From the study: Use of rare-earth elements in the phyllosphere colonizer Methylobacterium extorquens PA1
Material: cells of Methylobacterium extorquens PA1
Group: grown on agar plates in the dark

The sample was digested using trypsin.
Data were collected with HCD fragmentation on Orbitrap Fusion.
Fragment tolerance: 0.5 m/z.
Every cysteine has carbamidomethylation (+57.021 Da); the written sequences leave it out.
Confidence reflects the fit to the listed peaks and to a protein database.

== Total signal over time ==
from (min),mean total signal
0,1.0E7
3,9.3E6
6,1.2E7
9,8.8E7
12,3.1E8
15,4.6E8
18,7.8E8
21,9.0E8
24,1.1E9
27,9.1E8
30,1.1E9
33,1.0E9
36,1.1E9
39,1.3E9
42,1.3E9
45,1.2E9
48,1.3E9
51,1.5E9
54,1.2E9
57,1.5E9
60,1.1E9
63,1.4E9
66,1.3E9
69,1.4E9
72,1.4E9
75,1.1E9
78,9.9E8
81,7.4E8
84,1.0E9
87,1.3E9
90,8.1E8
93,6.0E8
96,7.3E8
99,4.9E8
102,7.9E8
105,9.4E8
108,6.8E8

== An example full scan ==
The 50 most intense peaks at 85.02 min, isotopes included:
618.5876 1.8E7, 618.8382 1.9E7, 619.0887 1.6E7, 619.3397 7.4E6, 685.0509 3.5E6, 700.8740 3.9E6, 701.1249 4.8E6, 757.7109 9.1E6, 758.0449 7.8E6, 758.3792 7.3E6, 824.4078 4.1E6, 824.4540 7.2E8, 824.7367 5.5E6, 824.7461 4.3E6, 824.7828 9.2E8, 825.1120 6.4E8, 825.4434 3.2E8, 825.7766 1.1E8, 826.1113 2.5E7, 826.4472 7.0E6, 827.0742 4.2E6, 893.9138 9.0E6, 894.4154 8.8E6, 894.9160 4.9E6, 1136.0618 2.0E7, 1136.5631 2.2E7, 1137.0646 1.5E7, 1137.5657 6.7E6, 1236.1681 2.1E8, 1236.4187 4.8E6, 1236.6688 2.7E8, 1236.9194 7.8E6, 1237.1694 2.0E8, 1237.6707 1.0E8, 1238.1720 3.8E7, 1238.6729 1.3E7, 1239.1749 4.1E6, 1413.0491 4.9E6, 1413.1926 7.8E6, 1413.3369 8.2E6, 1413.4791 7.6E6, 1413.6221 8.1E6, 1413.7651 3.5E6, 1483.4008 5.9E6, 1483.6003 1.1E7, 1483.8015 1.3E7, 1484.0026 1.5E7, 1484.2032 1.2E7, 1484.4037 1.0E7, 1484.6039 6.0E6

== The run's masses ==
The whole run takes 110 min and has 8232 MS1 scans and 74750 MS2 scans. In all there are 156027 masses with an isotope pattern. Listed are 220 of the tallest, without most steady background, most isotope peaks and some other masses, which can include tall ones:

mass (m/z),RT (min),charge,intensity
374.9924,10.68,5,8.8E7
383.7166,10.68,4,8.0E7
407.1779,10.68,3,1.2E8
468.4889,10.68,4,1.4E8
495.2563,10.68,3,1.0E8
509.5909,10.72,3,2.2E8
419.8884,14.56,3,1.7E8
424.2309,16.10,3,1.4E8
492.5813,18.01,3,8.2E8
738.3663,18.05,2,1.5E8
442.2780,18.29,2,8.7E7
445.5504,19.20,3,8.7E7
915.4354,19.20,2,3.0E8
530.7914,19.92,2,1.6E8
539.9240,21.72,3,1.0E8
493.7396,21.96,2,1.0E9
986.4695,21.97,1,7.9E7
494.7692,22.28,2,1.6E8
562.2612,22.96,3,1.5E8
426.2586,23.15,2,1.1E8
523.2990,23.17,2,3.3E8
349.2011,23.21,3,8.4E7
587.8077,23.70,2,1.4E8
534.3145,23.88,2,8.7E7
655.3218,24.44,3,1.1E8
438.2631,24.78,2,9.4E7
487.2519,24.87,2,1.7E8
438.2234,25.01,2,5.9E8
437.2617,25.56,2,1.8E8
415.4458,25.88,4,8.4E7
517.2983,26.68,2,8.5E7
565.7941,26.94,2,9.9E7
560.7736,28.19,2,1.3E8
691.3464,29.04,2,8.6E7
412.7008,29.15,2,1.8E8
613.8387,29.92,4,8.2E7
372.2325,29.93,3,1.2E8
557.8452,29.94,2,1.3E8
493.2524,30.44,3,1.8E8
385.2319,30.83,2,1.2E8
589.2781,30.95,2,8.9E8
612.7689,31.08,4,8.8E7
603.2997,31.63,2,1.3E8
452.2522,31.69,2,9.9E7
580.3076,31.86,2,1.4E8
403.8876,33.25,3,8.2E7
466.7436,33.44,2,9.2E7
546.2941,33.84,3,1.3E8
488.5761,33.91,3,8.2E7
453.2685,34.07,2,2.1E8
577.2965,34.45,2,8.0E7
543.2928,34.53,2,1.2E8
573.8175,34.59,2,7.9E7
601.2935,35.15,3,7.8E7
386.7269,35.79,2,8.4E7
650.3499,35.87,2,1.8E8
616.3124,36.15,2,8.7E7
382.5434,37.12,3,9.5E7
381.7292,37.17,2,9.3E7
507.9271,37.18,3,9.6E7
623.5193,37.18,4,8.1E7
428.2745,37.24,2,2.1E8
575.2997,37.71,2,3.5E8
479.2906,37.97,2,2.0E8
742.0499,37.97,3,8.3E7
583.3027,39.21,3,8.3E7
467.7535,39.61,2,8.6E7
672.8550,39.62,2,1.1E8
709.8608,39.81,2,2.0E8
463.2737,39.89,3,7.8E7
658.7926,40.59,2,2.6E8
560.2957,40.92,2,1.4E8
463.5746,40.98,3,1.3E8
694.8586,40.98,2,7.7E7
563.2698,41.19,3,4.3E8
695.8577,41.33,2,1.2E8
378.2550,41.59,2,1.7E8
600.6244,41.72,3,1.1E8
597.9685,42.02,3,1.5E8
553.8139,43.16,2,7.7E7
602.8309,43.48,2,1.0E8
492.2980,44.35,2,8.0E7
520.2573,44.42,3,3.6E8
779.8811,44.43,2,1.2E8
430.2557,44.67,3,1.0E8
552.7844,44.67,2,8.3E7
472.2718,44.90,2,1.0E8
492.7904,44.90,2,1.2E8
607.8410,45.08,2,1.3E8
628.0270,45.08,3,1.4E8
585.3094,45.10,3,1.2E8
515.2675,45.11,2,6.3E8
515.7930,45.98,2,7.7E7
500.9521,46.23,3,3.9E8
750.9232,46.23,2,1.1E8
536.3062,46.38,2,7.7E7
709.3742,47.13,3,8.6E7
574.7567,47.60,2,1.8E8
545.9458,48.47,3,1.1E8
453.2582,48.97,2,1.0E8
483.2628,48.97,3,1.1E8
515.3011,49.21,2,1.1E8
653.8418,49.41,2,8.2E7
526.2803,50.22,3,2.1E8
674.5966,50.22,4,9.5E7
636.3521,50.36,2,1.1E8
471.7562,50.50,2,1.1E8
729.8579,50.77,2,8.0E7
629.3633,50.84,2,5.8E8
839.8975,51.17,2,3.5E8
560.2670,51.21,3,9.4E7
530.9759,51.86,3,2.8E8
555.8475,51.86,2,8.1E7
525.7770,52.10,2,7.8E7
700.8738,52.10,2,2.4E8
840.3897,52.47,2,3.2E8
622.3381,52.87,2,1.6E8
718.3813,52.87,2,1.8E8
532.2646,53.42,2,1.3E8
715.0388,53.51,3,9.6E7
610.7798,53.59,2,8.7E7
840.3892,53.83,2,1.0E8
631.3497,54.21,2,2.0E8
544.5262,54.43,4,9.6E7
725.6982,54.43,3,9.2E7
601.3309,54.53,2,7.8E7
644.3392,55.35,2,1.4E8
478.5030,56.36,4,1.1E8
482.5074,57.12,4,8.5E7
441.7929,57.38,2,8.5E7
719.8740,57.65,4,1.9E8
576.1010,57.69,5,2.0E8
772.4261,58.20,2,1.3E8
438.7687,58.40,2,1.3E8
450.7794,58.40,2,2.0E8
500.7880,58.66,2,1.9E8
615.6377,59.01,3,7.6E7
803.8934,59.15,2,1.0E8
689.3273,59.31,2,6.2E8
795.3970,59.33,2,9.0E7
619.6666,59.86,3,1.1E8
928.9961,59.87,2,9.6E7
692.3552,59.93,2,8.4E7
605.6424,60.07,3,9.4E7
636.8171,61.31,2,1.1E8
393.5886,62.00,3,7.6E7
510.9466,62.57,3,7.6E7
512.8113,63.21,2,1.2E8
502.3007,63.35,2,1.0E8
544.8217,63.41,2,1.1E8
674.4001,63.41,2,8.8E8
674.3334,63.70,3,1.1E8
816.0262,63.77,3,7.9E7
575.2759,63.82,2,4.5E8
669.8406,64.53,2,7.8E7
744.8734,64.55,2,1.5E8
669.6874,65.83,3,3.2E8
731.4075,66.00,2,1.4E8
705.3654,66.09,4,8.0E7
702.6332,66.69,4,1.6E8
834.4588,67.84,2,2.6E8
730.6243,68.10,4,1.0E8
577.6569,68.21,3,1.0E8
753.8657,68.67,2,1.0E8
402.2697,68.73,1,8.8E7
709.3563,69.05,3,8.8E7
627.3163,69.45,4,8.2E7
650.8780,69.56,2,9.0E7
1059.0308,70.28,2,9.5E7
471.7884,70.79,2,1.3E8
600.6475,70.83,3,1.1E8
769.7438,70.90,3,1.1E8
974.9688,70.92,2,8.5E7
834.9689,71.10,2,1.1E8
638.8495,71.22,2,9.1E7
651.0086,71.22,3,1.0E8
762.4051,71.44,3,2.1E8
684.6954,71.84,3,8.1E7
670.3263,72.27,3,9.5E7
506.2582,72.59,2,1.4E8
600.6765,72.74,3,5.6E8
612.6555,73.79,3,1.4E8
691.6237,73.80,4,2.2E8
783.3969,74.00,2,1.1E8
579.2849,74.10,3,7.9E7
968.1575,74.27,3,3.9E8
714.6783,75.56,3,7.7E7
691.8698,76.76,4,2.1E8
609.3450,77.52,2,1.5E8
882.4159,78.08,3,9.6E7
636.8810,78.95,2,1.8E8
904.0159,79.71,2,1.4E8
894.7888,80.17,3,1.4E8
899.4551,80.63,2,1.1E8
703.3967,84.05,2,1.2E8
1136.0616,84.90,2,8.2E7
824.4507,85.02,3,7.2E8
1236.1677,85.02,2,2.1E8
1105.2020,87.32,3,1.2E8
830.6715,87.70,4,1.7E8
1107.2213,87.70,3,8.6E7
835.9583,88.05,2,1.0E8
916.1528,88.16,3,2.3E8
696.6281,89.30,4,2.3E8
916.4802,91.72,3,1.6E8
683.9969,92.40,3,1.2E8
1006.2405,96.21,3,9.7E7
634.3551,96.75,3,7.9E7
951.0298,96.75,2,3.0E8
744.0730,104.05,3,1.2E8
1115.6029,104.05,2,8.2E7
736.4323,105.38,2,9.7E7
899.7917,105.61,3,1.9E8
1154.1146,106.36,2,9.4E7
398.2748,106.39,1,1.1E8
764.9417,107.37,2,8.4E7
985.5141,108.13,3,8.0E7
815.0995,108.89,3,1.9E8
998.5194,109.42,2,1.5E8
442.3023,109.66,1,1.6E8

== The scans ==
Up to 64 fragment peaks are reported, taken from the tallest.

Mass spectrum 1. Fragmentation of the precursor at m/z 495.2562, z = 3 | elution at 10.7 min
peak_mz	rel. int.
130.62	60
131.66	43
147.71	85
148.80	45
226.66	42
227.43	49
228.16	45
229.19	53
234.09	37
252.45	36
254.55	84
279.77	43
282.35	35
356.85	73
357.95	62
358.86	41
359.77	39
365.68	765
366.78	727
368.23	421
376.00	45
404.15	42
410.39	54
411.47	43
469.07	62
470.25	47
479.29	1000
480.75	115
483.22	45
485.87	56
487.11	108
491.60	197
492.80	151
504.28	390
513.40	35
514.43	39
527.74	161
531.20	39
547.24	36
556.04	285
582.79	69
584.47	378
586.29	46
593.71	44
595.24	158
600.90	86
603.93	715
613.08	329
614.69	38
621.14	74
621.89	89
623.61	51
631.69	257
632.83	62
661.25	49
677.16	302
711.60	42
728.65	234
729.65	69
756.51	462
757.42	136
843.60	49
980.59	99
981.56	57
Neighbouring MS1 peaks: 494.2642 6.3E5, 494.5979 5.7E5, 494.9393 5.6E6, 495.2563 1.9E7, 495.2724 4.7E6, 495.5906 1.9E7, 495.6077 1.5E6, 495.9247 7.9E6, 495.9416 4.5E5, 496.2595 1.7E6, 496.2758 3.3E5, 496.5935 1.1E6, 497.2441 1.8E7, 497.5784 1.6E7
Interpreted peaks: 631.69 [y_5]; 728.65 [y_6]; 843.60 [y_7]; 980.59 [y_8]; 504.28 [b_4]; 756.51 [b_6]; 491.60 [b_8++]; 556.04 [b_9++]; 632.83 [y_5 M+1]; 729.65 [y_6 M+1]; 757.42 [b_6 M+1]
Rank 1: YDPKHDPKELNK
Chance of being right: 0.90
Protein: Methanol dehydrogenase [cytochrome c] subunit 2 (mxaI, A0A2N9AL61, Methylorubrum extorquens)

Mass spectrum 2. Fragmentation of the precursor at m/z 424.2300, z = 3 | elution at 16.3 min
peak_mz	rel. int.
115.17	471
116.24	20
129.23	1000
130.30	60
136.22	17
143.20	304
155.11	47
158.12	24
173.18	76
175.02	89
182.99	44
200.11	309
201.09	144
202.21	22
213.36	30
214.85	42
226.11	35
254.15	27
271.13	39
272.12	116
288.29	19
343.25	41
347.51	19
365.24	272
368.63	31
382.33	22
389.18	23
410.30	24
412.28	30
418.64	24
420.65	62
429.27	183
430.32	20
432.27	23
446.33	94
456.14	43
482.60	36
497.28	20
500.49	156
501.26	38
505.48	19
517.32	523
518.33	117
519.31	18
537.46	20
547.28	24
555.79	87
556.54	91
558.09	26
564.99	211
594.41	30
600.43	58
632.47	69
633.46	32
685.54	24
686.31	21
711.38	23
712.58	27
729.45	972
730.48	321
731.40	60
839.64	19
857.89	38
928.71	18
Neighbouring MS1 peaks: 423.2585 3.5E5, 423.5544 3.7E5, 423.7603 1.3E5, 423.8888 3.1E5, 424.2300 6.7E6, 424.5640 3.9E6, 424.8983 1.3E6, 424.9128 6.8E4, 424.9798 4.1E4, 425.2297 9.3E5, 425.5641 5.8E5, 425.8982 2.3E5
Interpreted peaks: 175.02 [y_1]; 288.29 [y_2]; 389.18 [y_3]; 446.33 [y_4]; 517.32 [y_5]; 632.47 [y_6]; 729.45 [y_7]; 365.24 [y_7++]; 928.71 [y_9]; 500.49 [y_10++]; 564.99 [y_11++]; 600.43 [y_12++]; 143.20 [b_2]; 272.12 [b_3]; 343.25 [b_4]; 158.12 [y_1-NH3]; 555.79 [y_11-H2O++]; 254.15 [b_3-H2O]; 115.17 [a_2]; 429.27 [y_8++ or y_4-NH3]; 518.33 [y_5 M+1]; 633.46 [y_6 M+1]; 730.48 [y_7 M+1]
Rank 1: AAEAAKPDAGTLR
Chance of being right: 0.99
Protein: Methanol oxidation protein MxaJ (mxaJ, A0A2N9AKP6, Methylorubrum extorquens)

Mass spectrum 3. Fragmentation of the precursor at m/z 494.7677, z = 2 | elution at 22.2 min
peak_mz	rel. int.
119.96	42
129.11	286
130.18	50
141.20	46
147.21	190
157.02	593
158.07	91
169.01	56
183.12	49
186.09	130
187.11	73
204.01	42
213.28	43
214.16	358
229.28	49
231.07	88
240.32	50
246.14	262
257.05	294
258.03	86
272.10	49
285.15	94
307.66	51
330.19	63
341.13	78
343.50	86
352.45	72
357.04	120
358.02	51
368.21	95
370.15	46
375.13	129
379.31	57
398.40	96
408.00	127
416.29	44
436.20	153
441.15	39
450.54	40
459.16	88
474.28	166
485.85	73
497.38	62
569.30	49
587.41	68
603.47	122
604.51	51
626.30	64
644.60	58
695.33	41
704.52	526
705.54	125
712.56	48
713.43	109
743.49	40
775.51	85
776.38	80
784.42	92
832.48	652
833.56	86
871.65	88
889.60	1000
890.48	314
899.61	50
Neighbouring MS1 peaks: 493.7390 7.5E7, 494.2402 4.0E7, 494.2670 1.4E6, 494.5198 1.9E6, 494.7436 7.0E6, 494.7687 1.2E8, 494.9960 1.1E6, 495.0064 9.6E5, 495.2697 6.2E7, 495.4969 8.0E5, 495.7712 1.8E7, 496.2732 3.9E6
Interpreted peaks: 147.21 [y_1]; 246.14 [y_2]; 375.13 [y_3]; 474.28 [y_4]; 603.47 [y_5]; 704.52 [y_6]; 775.51 [y_7]; 832.48 [y_8]; 889.60 [y_9]; 157.02 [b_2]; 214.16 [b_3]; 285.15 [b_4]; 743.49 [b_8]; 229.28 [y_2-NH3]; 368.21 [b_5-H2O]; 497.38 [b_6-H2O]; 186.09 [a_3]; 257.05 [a_4]; 129.11 [a_2 or y_1-H2O]; 485.85 [precursor-H2O++]; 604.51 [y_5 M+1]; 705.54 [y_6 M+1]; 833.56 [y_8 M+1]; 890.48 [y_9 M+1]
Rank 1: VGGATEVEVK
Chance of being right: 0.99
Protein: Chaperonin GroEL (groEL, A0A1S1NYT7, Methylorubrum extorquens)

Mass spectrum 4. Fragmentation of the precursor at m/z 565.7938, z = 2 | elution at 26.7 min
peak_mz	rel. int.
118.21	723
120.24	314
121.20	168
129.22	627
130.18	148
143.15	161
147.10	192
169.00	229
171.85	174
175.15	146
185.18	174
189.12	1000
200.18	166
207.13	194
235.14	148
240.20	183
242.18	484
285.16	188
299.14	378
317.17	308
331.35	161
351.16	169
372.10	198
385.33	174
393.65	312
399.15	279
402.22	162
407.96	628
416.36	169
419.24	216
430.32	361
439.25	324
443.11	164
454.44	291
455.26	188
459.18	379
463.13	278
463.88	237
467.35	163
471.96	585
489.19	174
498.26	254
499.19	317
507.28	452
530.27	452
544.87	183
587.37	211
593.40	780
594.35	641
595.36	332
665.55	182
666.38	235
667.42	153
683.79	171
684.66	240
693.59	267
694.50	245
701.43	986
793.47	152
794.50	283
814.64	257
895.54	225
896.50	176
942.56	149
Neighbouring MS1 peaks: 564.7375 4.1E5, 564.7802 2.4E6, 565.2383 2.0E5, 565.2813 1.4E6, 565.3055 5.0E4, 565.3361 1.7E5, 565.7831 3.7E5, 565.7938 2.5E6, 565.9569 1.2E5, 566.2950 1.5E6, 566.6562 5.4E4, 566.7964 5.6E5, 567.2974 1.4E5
Interpreted peaks: 118.21 [y_1]; 189.12 [y_2]; 317.17 [y_3]; 430.32 [y_4]; 459.18 [b_5]; 530.27 [b_6]; 587.37 [b_7]; 701.43 [b_8]; 407.96 [b_9++]; 942.56 [b_10]; 471.96 [b_10++]; 507.28 [b_11++]; 299.14 [y_3-H2O]
Rank 1: SGKDAAGNLQAV
Chance of being right: 0.99
Protein: Cold-shock protein (cspA, A0A1S1P6F4, Methylorubrum extorquens)

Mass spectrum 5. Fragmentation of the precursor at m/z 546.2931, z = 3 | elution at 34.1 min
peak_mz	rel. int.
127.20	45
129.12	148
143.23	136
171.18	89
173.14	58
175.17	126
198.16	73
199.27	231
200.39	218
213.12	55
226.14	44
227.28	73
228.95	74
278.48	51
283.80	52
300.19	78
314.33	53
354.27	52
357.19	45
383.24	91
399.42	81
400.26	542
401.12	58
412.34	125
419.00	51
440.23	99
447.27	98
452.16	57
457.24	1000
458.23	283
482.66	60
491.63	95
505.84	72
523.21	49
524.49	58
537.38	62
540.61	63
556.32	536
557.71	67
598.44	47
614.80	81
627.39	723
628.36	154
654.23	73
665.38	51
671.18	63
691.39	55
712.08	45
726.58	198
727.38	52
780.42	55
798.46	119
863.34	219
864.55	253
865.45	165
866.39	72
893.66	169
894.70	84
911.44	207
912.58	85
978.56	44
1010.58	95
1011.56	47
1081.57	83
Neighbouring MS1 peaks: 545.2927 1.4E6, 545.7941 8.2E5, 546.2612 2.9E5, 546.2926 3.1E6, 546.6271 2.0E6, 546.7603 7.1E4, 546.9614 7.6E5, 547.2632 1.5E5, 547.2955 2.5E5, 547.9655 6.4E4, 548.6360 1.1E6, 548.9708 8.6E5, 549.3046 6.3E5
Interpreted peaks: 175.17 [y_1]; 400.26 [y_4]; 457.24 [y_5]; 556.32 [y_6]; 627.39 [y_7]; 314.33 [y_7++]; 726.58 [y_8]; 798.46 [b_7]; 911.44 [b_8]; 1010.58 [b_9]; 505.84 [b_9++]; 1081.57 [b_10]; 383.24 [y_4-NH3]; 440.23 [y_5-NH3]; 780.42 [b_7-H2O]; 447.27 [b_8-H2O++]; 401.12 [y_4 M+1]; 458.23 [y_5 M+1]; 628.36 [y_7 M+1]; 727.38 [y_8 M+1]; 912.58 [b_8 M+1]; 1011.56 [b_9 M+1]
Rank 1: EKPQEGEIVAVGPGAR
Chance of being right: 0.99
Protein: Co-chaperonin GroES (groS, A0A2N9AI53, Methylorubrum extorquens)

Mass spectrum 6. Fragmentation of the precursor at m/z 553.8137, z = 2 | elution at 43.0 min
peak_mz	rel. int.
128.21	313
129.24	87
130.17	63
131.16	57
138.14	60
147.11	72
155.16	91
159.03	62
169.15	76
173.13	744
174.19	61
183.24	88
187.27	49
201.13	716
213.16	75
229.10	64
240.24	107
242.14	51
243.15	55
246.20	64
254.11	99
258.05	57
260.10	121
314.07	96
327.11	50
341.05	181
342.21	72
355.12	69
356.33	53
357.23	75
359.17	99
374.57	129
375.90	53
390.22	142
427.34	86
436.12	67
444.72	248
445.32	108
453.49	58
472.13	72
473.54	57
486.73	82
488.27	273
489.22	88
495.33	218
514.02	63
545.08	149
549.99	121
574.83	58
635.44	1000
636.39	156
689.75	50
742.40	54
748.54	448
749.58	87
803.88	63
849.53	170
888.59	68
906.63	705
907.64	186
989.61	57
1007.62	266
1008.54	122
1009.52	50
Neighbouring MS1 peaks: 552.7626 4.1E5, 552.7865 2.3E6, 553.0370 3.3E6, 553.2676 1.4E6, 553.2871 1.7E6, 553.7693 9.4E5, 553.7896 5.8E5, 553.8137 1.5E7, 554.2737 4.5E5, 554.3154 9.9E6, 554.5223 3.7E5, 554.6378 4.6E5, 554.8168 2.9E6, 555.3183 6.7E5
Interpreted peaks: 147.11 [y_1]; 246.20 [y_2]; 488.27 [y_4]; 635.44 [y_5]; 748.54 [y_6]; 849.53 [y_7]; 906.63 [y_8]; 1007.62 [y_9]; 201.13 [b_2]; 258.05 [b_3]; 359.17 [b_4]; 357.23 [y_3-NH3]; 888.59 [y_8-H2O]; 989.61 [y_9-H2O]; 183.24 [b_2-H2O]; 240.24 [b_3-H2O]; 341.05 [b_4-H2O]; 173.13 [a_2]; 545.08 [precursor-H2O++]; 489.22 [y_4 M+1]; 636.39 [y_5 M+1]; 749.58 [y_6 M+1]; 907.64 [y_8 M+1]; 1008.54 [y_9 M+1]
Rank 1: VTGTIFNQVK
Chance of being right: 0.99
Protein: 30S ribosomal protein S1 (rpsA, A0A1S1P200, Methylorubrum extorquens)

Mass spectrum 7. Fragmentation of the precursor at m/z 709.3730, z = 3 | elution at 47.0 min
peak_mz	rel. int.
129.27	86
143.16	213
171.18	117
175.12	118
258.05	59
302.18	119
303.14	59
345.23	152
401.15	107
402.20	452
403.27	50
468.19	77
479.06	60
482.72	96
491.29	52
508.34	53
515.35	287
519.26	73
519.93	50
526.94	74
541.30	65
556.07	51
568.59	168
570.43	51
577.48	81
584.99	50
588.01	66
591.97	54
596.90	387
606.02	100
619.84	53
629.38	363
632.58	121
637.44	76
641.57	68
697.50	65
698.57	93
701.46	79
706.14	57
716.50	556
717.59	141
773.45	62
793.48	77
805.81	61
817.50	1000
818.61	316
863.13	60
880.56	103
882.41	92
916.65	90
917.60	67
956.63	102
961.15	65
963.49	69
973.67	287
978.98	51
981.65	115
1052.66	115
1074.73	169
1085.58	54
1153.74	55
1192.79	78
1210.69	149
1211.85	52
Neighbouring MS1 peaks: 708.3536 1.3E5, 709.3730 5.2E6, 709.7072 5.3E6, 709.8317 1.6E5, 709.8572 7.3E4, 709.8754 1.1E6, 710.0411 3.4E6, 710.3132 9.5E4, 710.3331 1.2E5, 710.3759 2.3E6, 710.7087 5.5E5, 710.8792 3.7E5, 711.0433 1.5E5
Interpreted peaks: 175.12 [y_1]; 345.23 [y_3]; 402.20 [y_4]; 515.35 [y_5]; 629.38 [y_6]; 716.50 [y_7]; 817.50 [y_8]; 916.65 [y_9]; 973.67 [y_10]; 1074.73 [y_11]; 171.18 [b_2]; 302.18 [b_3]; 401.15 [b_4]; 637.44 [b_6]; 880.56 [b_8]; 981.65 [b_9]; 491.29 [b_9++]; 1052.66 [b_10]; 526.94 [b_10++]; 1153.74 [b_11]; 577.48 [b_11++]; 1210.69 [b_12]; 606.02 [b_12++]; 706.14 [b_14++]; 863.13 [b_17++]; 698.57 [y_7-H2O]; 956.63 [y_10-NH3]; 963.49 [b_9-H2O]; 568.59 [b_11-H2O++]; 596.90 [b_12-H2O++]; 882.41 [b_18-H2O++]; 143.16 [a_2]; 403.27 [y_4 M+1]; 717.59 [y_7 M+1]; 818.61 [y_8 M+1]; 917.60 [y_9 M+1]; 1211.85 [b_12 M+1]
Rank 1: AVMVVHNETATGVTSNIGAVR
Chance of being right: 0.99
Protein: Serine--glyoxylate aminotransferase (KEC54_10185, A0AAX3WMZ9, Methylorubrum extorquens)

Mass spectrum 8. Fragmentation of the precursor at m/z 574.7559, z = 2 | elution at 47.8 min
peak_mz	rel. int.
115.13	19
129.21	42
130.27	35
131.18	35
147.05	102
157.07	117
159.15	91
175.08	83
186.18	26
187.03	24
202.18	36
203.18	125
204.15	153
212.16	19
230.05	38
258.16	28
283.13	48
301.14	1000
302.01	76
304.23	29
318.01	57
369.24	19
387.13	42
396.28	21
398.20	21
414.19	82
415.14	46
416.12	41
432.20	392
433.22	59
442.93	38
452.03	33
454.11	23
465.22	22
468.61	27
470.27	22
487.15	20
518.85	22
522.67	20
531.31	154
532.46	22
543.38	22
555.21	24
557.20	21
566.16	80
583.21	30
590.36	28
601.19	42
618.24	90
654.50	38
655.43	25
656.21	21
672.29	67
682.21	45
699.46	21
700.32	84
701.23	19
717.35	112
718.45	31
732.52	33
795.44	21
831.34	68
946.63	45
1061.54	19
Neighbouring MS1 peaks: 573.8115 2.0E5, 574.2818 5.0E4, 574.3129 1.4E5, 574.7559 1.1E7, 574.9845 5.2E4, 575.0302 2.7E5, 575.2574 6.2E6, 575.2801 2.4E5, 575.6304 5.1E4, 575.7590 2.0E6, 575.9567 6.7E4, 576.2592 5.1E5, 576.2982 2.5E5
Interpreted peaks: 147.05 [y_1]; 204.15 [y_2]; 301.14 [y_3]; 531.31 [y_5]; 203.18 [b_2]; 318.01 [b_3]; 618.24 [b_5]; 129.21 [y_1-H2O]; 186.18 [y_2-H2O]; 283.13 [y_3-H2O]; 601.19 [b_5-NH3]; 175.08 [a_2]; 414.19 [b_4-H2O or y_4-H2O]; 432.20 [y_4 or b_4]; 700.32 [b_6-NH3 or y_6-NH3]; 717.35 [y_6 or b_6]; 159.15 [immonium W]; 532.46 [y_5 M+1]
Rank 1: SDDNWVMPGK
Chance of being right: 0.99
Protein: Methanol dehydrogenase, alpha subunit (mxaF, A0A1P8QPB7, Methylorubrum extorquens)

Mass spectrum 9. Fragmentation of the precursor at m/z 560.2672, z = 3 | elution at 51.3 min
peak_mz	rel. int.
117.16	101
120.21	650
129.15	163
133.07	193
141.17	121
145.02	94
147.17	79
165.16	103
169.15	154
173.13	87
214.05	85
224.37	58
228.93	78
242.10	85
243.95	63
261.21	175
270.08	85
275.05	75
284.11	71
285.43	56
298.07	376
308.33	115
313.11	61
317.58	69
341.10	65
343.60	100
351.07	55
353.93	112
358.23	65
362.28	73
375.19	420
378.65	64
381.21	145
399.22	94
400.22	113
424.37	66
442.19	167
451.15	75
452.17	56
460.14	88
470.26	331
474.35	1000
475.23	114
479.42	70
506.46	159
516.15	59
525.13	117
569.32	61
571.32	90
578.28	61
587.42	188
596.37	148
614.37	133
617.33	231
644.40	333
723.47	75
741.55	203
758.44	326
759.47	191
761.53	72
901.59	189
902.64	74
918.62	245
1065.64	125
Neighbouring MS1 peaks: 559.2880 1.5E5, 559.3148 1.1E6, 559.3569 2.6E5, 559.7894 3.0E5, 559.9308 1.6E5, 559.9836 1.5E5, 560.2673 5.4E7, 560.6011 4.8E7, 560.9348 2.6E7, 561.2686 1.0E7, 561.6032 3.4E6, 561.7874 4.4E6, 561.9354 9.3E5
Interpreted peaks: 147.17 [y_1]; 261.21 [y_2]; 375.19 [y_3]; 474.35 [y_4]; 587.42 [y_5]; 644.40 [y_6]; 758.44 [y_7]; 918.62 [y_8]; 460.14 [y_8++]; 1065.64 [y_9]; 145.02 [b_2]; 242.10 [b_3]; 313.11 [b_4]; 442.19 [b_5]; 614.37 [b_7]; 761.53 [b_8]; 381.21 [b_8++]; 129.15 [y_1-H2O]; 358.23 [y_3-NH3]; 596.37 [b_7-H2O]; 117.16 [a_2]; 120.21 [immonium F]; 475.23 [y_4 M+1]; 759.47 [y_7 M+1]
Rank 1: GSPAETAFCNGLVNNK
Chance of being right: 0.99
Protein: 5,6,7,8-tetrahydromethanopterin hydro-lyase (Mchl_2169, B7KXE2, Methylorubrum extorquens)

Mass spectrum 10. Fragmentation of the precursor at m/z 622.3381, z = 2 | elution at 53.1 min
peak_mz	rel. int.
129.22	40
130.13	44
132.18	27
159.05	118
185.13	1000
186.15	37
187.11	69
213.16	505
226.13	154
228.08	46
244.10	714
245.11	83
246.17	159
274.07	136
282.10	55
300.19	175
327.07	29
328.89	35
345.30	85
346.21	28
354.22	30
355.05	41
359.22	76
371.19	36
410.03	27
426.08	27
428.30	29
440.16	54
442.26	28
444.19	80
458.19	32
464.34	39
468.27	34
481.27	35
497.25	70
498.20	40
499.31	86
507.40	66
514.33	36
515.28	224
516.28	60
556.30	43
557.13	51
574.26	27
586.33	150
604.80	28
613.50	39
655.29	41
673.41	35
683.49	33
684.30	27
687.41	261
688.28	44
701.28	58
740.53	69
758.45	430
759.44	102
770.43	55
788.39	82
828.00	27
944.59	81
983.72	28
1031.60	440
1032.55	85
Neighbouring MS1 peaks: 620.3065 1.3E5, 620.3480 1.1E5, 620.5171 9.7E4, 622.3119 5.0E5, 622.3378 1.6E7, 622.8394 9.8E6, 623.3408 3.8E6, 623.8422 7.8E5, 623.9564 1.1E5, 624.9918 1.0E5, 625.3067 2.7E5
Interpreted peaks: 244.10 [y_2]; 359.22 [y_3]; 458.19 [y_4]; 515.28 [y_5]; 586.33 [y_6]; 687.41 [y_7]; 758.45 [y_8]; 944.59 [y_9]; 1031.60 [y_10]; 213.16 [b_2]; 300.19 [b_3]; 130.13 [y_1-NH3]; 226.13 [y_2-H2O]; 497.25 [y_5-H2O]; 468.27 [b_4-H2O]; 185.13 [a_2]; 613.50 [precursor-H2O++]; 159.05 [immonium W]; 688.28 [y_7 M+1]; 759.44 [y_8 M+1]; 1032.55 [y_10 M+1]
Rank 1: IVSWATAGVDPK
Chance of being right: 0.99
Protein: Beta-ketothiolase (KEC54_19050, A0AAX3WAP5, Methylorubrum extorquens)

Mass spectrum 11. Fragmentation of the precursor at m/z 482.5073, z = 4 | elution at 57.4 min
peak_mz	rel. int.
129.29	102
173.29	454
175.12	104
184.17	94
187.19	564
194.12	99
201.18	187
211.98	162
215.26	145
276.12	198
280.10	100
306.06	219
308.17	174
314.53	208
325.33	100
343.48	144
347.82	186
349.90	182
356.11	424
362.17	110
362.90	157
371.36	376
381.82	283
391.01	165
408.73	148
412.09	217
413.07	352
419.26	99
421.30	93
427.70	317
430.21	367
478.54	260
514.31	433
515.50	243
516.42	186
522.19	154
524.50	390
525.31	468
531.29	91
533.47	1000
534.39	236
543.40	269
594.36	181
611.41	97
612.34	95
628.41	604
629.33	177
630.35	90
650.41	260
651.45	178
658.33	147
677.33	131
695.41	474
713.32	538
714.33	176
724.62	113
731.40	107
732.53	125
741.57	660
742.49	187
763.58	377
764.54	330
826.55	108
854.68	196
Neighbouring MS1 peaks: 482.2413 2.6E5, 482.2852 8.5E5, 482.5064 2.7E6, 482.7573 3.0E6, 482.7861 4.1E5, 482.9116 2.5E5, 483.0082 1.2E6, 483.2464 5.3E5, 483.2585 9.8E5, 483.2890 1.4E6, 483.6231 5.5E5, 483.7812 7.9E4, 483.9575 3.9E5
Interpreted peaks: 175.12 [y_1]; 276.12 [y_2]; 413.07 [y_3]; 514.31 [y_4]; 628.41 [y_5]; 741.57 [y_6]; 371.36 [y_6++]; 854.68 [y_7]; 430.21 [b_3]; 543.40 [b_4]; 731.40 [b_6]; 650.41 [b_11++]; 525.31 [b_4-H2O]; 826.55 [b_14++ or b_7-H2O]; 629.33 [y_5 M+1]; 742.49 [y_6 M+1]
Rank 1: EYHLSTIQTILNTHTR
Chance of being right: 0.99
Protein: Cyclic nucleotide-binding domain-containing protein (eshA, A0A1P8QJB3, Methylorubrum extorquens)

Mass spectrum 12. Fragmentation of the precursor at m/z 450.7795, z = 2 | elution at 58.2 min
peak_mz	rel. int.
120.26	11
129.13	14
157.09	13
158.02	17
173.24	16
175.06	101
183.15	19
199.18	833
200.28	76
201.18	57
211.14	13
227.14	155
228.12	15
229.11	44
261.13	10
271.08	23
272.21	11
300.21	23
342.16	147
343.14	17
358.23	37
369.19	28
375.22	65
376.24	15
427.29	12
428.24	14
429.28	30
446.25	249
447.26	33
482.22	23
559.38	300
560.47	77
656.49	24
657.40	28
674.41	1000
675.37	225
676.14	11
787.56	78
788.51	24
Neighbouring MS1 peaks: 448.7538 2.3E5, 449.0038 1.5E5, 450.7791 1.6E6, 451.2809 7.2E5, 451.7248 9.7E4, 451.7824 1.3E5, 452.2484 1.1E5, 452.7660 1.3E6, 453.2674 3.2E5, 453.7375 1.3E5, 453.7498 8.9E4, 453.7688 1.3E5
Interpreted peaks: 175.06 [y_1]; 375.22 [y_3]; 446.25 [y_4]; 559.38 [y_5]; 674.41 [y_6]; 787.56 [y_7]; 227.14 [b_2]; 342.16 [b_3]; 358.23 [y_3-NH3]; 429.28 [y_4-NH3]; 656.49 [y_6-H2O]; 657.40 [y_6-NH3]; 199.18 [a_2]; 376.24 [y_3 M+1]; 447.26 [y_4 M+1]; 560.47 [y_5 M+1]; 675.37 [y_6 M+1]; 788.51 [y_7 M+1]
Rank 1: LIDIASIR
Chance of being right: 0.99
Protein: CoA ester lyase (mclA, P71503, Methylorubrum extorquens)

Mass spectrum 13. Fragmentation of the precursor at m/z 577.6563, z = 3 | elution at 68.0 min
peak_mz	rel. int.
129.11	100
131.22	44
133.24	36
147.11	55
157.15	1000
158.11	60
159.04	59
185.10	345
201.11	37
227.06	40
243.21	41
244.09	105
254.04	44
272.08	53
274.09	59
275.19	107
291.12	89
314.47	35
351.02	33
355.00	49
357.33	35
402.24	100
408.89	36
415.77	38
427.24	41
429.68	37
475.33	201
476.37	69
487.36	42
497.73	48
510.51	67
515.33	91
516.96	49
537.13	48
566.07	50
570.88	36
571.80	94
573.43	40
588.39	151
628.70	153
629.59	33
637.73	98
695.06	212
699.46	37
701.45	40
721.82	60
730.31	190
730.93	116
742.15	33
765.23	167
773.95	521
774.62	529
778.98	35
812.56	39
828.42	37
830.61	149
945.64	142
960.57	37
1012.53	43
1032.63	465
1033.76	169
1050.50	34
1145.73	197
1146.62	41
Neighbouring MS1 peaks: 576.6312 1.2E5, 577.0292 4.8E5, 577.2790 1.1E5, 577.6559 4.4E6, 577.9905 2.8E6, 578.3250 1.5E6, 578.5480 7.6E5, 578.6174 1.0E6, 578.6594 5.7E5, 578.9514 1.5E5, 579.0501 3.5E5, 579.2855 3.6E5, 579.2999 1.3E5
Interpreted peaks: 147.11 [y_1]; 275.19 [y_2]; 475.33 [y_4]; 588.39 [y_5]; 701.45 [y_6]; 415.77 [y_7++]; 945.64 [y_8]; 1032.63 [y_9]; 516.96 [y_9++]; 1145.73 [y_10]; 573.43 [y_10++]; 637.73 [y_11++]; 695.06 [y_12++]; 730.31 [y_13++]; 773.95 [y_14++]; 185.10 [b_2]; 272.08 [b_3]; 699.46 [b_7]; 129.11 [y_1-H2O]; 812.56 [y_7-H2O]; 1012.53 [b_10-H2O]; 157.15 [a_2]; 244.09 [a_3]; 628.70 [b_12++ or y_11-H2O++]; 830.61 [y_7 or y_15++]; 571.80 [precursor-H2O+++]; 476.37 [y_4 M+1]; 1033.76 [y_9 M+1]; 1146.62 [y_10 M+1]
Rank 1: ALSADQLSDELISLKK
Chance of being right: 0.99
Protein: Large ribosomal subunit protein uL29 (rpmC, A0A1S1P9L8, Methylorubrum extorquens)

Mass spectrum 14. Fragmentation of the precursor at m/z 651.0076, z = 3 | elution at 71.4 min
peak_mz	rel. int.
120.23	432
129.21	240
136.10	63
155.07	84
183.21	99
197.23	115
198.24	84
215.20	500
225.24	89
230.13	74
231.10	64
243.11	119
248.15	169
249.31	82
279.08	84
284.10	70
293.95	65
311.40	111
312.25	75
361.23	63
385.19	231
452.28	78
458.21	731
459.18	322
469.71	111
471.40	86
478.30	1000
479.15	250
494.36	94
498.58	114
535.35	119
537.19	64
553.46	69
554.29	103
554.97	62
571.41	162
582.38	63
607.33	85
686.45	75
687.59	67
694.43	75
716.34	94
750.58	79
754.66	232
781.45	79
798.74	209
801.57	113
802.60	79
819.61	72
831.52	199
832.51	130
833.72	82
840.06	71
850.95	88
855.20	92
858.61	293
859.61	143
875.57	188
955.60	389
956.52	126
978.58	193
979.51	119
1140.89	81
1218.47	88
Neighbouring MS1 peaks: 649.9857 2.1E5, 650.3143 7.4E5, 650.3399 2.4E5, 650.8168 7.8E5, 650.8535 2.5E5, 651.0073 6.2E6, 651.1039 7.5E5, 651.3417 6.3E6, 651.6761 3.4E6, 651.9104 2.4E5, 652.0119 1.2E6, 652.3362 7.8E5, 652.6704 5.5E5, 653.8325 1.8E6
Interpreted peaks: 248.15 [y_2]; 361.23 [y_3]; 458.21 [y_4]; 686.45 [y_6]; 801.57 [y_7]; 858.61 [y_8]; 955.60 [y_9]; 478.30 [y_9++]; 798.74 [y_14++]; 855.20 [y_15++]; 243.11 [b_2]; 129.21 [y_1-H2O]; 230.13 [y_2-H2O]; 225.24 [b_2-H2O]; 716.34 [b_6-H2O]; 831.52 [b_7-H2O]; 215.20 [a_2]; 554.29 [b_5-NH3 or y_5-NH3]; 571.41 [y_5 or b_5]; 120.23 [immonium F]; 136.10 [immonium Y]; 832.51 [b_7-H2O M+1]; 859.61 [y_8 M+1]; 956.52 [y_9 M+1]
Rank 1: ELLSKYDFPGDDIPITK
Chance of being right: 0.99
Protein: Elongation factor Tu (tuf, A0AAX3WDS1, Methylorubrum extorquens)

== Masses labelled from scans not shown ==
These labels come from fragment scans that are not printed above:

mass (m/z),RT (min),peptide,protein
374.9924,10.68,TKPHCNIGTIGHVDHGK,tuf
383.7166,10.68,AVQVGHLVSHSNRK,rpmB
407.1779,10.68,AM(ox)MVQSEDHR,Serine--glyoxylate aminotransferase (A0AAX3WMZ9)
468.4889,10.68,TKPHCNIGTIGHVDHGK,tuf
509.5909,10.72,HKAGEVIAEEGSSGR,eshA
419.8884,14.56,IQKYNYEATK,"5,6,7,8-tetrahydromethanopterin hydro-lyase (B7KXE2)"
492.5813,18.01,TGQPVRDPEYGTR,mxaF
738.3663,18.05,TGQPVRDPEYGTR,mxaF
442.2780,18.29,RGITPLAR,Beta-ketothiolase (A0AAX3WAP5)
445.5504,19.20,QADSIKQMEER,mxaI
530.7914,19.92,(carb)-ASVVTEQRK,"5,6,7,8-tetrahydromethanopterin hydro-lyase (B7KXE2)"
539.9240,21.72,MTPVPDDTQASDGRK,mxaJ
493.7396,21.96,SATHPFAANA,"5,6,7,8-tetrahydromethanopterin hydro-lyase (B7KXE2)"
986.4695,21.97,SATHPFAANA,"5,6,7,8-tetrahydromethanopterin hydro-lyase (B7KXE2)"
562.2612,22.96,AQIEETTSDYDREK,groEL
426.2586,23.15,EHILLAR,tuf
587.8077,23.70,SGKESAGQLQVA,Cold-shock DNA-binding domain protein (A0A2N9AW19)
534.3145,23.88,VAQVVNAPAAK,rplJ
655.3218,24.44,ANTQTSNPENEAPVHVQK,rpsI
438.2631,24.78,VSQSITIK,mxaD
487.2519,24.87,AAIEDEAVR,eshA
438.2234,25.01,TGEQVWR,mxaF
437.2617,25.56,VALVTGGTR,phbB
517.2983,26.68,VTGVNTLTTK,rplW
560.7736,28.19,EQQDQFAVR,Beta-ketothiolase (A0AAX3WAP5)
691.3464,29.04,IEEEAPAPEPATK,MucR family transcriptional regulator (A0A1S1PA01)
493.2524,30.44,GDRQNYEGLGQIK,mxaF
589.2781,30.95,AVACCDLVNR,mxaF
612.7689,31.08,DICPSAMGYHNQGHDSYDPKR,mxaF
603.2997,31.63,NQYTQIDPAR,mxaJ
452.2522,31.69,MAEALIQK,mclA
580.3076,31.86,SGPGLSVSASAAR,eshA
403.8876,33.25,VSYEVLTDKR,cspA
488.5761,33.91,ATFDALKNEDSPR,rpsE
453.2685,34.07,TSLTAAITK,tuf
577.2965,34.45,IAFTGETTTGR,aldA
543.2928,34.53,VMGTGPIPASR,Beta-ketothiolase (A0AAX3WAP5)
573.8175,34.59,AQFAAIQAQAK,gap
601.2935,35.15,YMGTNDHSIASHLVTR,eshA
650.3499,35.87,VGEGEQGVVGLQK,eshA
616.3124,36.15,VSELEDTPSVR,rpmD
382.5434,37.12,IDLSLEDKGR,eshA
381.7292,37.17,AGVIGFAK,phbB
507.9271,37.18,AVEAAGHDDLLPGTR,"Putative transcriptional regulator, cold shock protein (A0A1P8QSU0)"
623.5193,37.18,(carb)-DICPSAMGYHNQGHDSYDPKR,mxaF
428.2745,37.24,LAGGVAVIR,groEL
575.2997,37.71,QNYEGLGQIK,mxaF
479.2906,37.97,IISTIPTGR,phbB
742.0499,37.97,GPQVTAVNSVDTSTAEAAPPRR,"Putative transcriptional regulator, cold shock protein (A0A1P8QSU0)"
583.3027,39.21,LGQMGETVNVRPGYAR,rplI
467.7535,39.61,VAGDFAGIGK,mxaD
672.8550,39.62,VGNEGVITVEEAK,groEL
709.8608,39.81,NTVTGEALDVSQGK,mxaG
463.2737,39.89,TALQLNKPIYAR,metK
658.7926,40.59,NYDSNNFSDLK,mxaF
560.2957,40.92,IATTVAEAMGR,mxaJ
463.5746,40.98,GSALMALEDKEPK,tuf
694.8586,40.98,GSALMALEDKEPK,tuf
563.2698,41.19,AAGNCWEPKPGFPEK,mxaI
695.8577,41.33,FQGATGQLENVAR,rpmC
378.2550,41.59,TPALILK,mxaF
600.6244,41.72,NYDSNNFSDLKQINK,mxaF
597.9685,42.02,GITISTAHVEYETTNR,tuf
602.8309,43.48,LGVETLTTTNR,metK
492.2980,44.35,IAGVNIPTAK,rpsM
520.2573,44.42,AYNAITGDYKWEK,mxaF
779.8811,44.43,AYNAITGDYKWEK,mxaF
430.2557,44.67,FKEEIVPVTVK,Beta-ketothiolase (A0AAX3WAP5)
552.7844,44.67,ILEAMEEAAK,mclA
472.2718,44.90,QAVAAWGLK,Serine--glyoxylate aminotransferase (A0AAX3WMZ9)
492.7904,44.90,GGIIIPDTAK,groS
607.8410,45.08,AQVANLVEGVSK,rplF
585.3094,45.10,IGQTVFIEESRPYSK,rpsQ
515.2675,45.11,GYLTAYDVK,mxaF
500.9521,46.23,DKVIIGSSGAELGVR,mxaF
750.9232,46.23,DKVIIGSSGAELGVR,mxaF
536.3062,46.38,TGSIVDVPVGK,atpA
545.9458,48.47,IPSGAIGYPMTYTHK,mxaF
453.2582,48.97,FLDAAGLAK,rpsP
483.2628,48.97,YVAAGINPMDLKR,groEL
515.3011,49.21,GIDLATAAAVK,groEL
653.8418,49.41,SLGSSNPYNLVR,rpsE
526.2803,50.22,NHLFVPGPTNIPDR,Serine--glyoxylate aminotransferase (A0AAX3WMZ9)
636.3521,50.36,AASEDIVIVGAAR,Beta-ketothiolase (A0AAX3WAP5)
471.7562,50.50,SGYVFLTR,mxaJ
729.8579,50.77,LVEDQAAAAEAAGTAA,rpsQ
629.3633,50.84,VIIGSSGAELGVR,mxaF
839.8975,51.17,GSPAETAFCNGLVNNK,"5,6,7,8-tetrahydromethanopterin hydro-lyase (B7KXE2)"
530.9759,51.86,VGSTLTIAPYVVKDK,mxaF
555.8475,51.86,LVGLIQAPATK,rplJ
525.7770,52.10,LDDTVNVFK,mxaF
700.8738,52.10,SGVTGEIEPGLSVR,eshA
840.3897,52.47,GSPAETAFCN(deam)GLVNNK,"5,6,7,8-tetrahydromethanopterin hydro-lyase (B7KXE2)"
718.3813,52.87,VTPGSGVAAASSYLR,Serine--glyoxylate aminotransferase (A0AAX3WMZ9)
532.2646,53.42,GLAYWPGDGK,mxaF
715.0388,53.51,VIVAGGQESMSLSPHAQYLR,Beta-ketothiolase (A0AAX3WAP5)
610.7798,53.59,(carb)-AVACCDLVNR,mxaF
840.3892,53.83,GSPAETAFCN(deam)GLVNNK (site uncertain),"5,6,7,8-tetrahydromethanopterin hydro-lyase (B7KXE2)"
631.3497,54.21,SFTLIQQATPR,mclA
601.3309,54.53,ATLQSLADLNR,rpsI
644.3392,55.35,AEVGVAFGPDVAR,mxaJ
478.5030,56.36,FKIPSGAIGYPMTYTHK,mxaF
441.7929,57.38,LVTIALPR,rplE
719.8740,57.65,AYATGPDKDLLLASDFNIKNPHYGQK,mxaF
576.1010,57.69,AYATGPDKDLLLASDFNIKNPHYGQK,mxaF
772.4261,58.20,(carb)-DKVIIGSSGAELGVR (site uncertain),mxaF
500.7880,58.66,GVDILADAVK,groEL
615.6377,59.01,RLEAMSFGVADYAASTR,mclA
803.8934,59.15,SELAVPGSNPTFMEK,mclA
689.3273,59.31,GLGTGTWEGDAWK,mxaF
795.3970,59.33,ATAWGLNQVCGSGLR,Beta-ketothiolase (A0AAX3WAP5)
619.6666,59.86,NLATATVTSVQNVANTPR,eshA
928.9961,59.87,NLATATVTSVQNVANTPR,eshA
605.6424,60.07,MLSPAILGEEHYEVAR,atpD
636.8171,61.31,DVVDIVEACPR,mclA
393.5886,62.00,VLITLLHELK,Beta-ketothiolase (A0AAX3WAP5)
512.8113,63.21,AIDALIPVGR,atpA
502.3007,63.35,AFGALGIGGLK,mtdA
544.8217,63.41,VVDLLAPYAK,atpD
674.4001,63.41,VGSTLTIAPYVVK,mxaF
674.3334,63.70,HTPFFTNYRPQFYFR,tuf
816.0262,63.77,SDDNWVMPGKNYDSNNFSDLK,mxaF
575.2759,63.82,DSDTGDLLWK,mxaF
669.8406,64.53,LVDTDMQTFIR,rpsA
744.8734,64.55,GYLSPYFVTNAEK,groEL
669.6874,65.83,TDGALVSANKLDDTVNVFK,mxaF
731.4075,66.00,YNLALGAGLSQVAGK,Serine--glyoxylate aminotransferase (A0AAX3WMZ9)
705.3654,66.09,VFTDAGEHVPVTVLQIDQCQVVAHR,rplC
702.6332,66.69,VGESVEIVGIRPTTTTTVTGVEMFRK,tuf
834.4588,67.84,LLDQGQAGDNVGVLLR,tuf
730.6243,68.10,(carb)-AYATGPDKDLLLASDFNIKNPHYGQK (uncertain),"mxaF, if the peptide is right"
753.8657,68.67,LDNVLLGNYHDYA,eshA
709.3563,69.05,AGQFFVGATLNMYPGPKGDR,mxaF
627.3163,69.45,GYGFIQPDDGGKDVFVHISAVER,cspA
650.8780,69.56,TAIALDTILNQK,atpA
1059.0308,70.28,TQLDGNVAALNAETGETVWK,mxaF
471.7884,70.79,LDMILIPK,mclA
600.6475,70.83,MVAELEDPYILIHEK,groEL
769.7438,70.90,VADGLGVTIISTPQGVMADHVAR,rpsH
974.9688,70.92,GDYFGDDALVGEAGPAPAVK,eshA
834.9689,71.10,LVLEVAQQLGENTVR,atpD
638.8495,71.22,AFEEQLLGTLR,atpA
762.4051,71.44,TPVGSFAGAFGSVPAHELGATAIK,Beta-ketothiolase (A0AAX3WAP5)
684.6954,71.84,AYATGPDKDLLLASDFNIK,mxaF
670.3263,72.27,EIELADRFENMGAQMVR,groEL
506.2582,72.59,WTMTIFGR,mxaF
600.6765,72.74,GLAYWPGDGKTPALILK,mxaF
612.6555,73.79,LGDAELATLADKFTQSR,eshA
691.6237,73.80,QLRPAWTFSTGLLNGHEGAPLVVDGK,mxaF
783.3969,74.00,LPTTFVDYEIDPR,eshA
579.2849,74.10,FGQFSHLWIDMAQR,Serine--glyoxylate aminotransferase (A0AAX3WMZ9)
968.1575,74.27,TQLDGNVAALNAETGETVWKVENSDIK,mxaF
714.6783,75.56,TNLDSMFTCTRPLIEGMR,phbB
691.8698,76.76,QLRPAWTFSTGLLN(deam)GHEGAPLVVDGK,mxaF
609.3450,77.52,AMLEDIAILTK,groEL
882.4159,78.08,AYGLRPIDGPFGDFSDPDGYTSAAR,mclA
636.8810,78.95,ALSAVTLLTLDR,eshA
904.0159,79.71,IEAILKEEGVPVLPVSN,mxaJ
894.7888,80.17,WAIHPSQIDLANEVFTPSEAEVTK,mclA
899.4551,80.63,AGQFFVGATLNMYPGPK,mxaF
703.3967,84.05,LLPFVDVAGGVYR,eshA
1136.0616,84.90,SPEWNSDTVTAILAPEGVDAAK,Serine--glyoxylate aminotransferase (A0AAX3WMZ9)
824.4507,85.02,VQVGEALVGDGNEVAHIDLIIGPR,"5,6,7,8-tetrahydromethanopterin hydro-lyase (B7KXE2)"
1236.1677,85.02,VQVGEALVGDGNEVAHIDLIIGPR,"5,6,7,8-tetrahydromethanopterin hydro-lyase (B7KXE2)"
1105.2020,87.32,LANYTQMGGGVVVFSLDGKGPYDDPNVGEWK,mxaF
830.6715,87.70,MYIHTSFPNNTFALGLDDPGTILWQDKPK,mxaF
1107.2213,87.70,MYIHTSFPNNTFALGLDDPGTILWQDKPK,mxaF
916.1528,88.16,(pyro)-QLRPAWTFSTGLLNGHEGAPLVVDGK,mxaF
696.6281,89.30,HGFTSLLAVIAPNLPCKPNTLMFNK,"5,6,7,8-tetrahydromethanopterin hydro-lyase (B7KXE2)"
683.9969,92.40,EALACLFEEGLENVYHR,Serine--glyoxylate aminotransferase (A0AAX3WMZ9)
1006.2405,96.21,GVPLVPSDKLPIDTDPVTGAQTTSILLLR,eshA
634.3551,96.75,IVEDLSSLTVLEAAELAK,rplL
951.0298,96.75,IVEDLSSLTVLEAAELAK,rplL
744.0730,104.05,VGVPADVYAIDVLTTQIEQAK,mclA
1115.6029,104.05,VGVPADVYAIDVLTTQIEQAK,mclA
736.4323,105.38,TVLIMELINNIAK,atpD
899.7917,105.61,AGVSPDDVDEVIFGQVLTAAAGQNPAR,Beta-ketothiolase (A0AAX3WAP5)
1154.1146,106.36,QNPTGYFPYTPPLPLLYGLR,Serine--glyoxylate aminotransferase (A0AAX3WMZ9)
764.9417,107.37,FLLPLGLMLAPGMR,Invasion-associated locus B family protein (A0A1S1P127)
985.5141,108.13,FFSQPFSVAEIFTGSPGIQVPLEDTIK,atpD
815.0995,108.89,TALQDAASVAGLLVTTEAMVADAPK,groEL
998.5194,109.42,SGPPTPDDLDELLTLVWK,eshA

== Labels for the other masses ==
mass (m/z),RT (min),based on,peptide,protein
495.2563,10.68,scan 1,YDPKHDPKELNK,mxaI
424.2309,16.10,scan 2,AAEAAKPDAGTLR,mxaJ
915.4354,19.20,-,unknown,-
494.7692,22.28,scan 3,VGGATEVEVK,groEL
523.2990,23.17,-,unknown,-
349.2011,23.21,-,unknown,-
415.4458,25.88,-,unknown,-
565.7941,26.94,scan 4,SGKDAAGNLQAV,cspA
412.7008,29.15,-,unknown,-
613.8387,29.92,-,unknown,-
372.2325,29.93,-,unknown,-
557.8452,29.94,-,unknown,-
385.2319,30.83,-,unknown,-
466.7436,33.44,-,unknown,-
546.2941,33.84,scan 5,EKPQEGEIVAVGPGAR,groS
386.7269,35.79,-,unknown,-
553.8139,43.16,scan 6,VTGTIFNQVK,rpsA
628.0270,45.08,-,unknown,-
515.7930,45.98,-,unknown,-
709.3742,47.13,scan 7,AVMVVHNETATGVTSNIGAVR,Serine--glyoxylate aminotransferase (A0AAX3WMZ9)
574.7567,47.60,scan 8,SDDNWVMPGK,mxaF
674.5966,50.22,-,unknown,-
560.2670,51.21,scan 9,GSPAETAFCNGLVNNK,"5,6,7,8-tetrahydromethanopterin hydro-lyase (B7KXE2)"
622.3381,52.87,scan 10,IVSWATAGVDPK,Beta-ketothiolase (A0AAX3WAP5)
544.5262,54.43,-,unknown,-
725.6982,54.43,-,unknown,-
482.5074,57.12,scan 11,EYHLSTIQTILNTHTR,eshA
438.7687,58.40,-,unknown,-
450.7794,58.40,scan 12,LIDIASIR,mclA
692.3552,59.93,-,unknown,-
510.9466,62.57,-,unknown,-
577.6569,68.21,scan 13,ALSADQLSDELISLKK,rpmC
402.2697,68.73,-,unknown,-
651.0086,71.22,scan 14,ELLSKYDFPGDDIPITK,tuf
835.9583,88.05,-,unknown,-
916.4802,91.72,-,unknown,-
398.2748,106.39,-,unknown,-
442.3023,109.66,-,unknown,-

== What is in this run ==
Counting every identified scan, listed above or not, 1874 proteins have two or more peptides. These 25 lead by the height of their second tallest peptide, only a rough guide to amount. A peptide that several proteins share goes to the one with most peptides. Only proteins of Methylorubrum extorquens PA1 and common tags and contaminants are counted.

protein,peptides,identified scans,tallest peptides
"Methanol dehydrogenase, alpha subunit (mxaF, A0A1P8QPB7, Methylorubrum extorquens)",83,662,8.9E8 8.8E8 8.2E8
"5,6,7,8-tetrahydromethanopterin hydro-lyase (Mchl_2169, B7KXE2, Methylorubrum extorquens)",17,206,1.0E9 7.2E8 3.5E8
"Methanol dehydrogenase [cytochrome c] subunit 2 (mxaI, A0A2N9AL61, Methylorubrum extorquens)",14,84,5.2E8 4.3E8 1.0E8
"Cyclic nucleotide-binding domain-containing protein (eshA, A0A1P8QJB3, Methylorubrum extorquens)",50,218,2.4E8 2.2E8 1.8E8
"Elongation factor Tu (tuf, A0AAX3WDS1, Methylorubrum extorquens)",26,138,2.6E8 2.1E8 1.6E8
"CoA ester lyase (mclA, P71503, Methylorubrum extorquens)",36,171,2.0E8 2.0E8 1.4E8
"Chaperonin GroEL (groEL, A0A1S1NYT7, Methylorubrum extorquens)",58,274,2.1E8 1.9E8 1.9E8
"Beta-ketothiolase (KEC54_19050, A0AAX3WAP5, Methylorubrum extorquens)",29,158,2.1E8 1.9E8 1.6E8
"Serine--glyoxylate aminotransferase (KEC54_10185, A0AAX3WMZ9, Methylorubrum extorquens)",33,204,2.1E8 1.8E8 1.4E8
"Acetoacetyl-CoA reductase (phbB, A0A1S1P0X8, Methylorubrum extorquens)",21,70,2.0E8 1.8E8 9.3E7
"Methanol oxidation protein MxaJ (mxaJ, A0A2N9AKP6, Methylorubrum extorquens)",28,161,1.4E8 1.4E8 1.4E8
"Co-chaperonin GroES (groS, A0A2N9AI53, Methylorubrum extorquens)",12,37,1.3E8 1.2E8 6.6E7
"ATP synthase subunit beta (atpD, A0A1S1P256, Methylorubrum extorquens)",39,142,1.1E8 1.1E8 1.0E8
"Large ribosomal subunit protein uL29 (rpmC, A0A1S1P9L8, Methylorubrum extorquens)",5,13,1.2E8 1.0E8 1.0E7
"ATP synthase subunit alpha (atpA, A9W2R3, Methylorubrum extorquens)",41,163,1.2E8 9.1E7 9.0E7
"MxaD protein (mxaD, Q49142, Methylorubrum extorquens)",19,75,9.4E7 8.6E7 6.6E7
"Large ribosomal subunit protein uL6 (rplF, A9W4S5, Methylorubrum extorquens)",15,43,1.3E8 8.6E7 3.4E7
"Putative transcriptional regulator, cold shock protein (TK0001_2794, A0A1P8QSU0, Methylorubrum extorquens)",28,121,9.6E7 8.3E7 7.5E7
"Small ribosomal subunit protein uS5 (rpsE, A9W4S3, Methylorubrum extorquens)",14,44,8.2E7 8.2E7 5.9E7
"Cold-shock protein (cspA, A0A1S1P6F4, Methylorubrum extorquens)",6,31,9.9E7 8.2E7 8.2E7
"Large ribosomal subunit protein uL10 (rplJ, A9W8N6, Methylorubrum extorquens)",12,40,8.7E7 8.1E7 5.8E7
"Small ribosomal subunit protein uS17 (rpsQ, A9W4R0, Methylorubrum extorquens)",7,19,1.2E8 8.0E7 6.4E7
"S-adenosylmethionine synthase (metK, A9W731, Methylorubrum extorquens)",32,91,1.0E8 7.8E7 7.5E7
"Small ribosomal subunit protein uS9 (rpsI, A9W606, Methylorubrum extorquens)",9,30,1.1E8 7.8E7 6.2E7
"30S ribosomal protein S1 (rpsA, A0A1S1P200, Methylorubrum extorquens)",51,138,7.8E7 7.7E7 6.8E7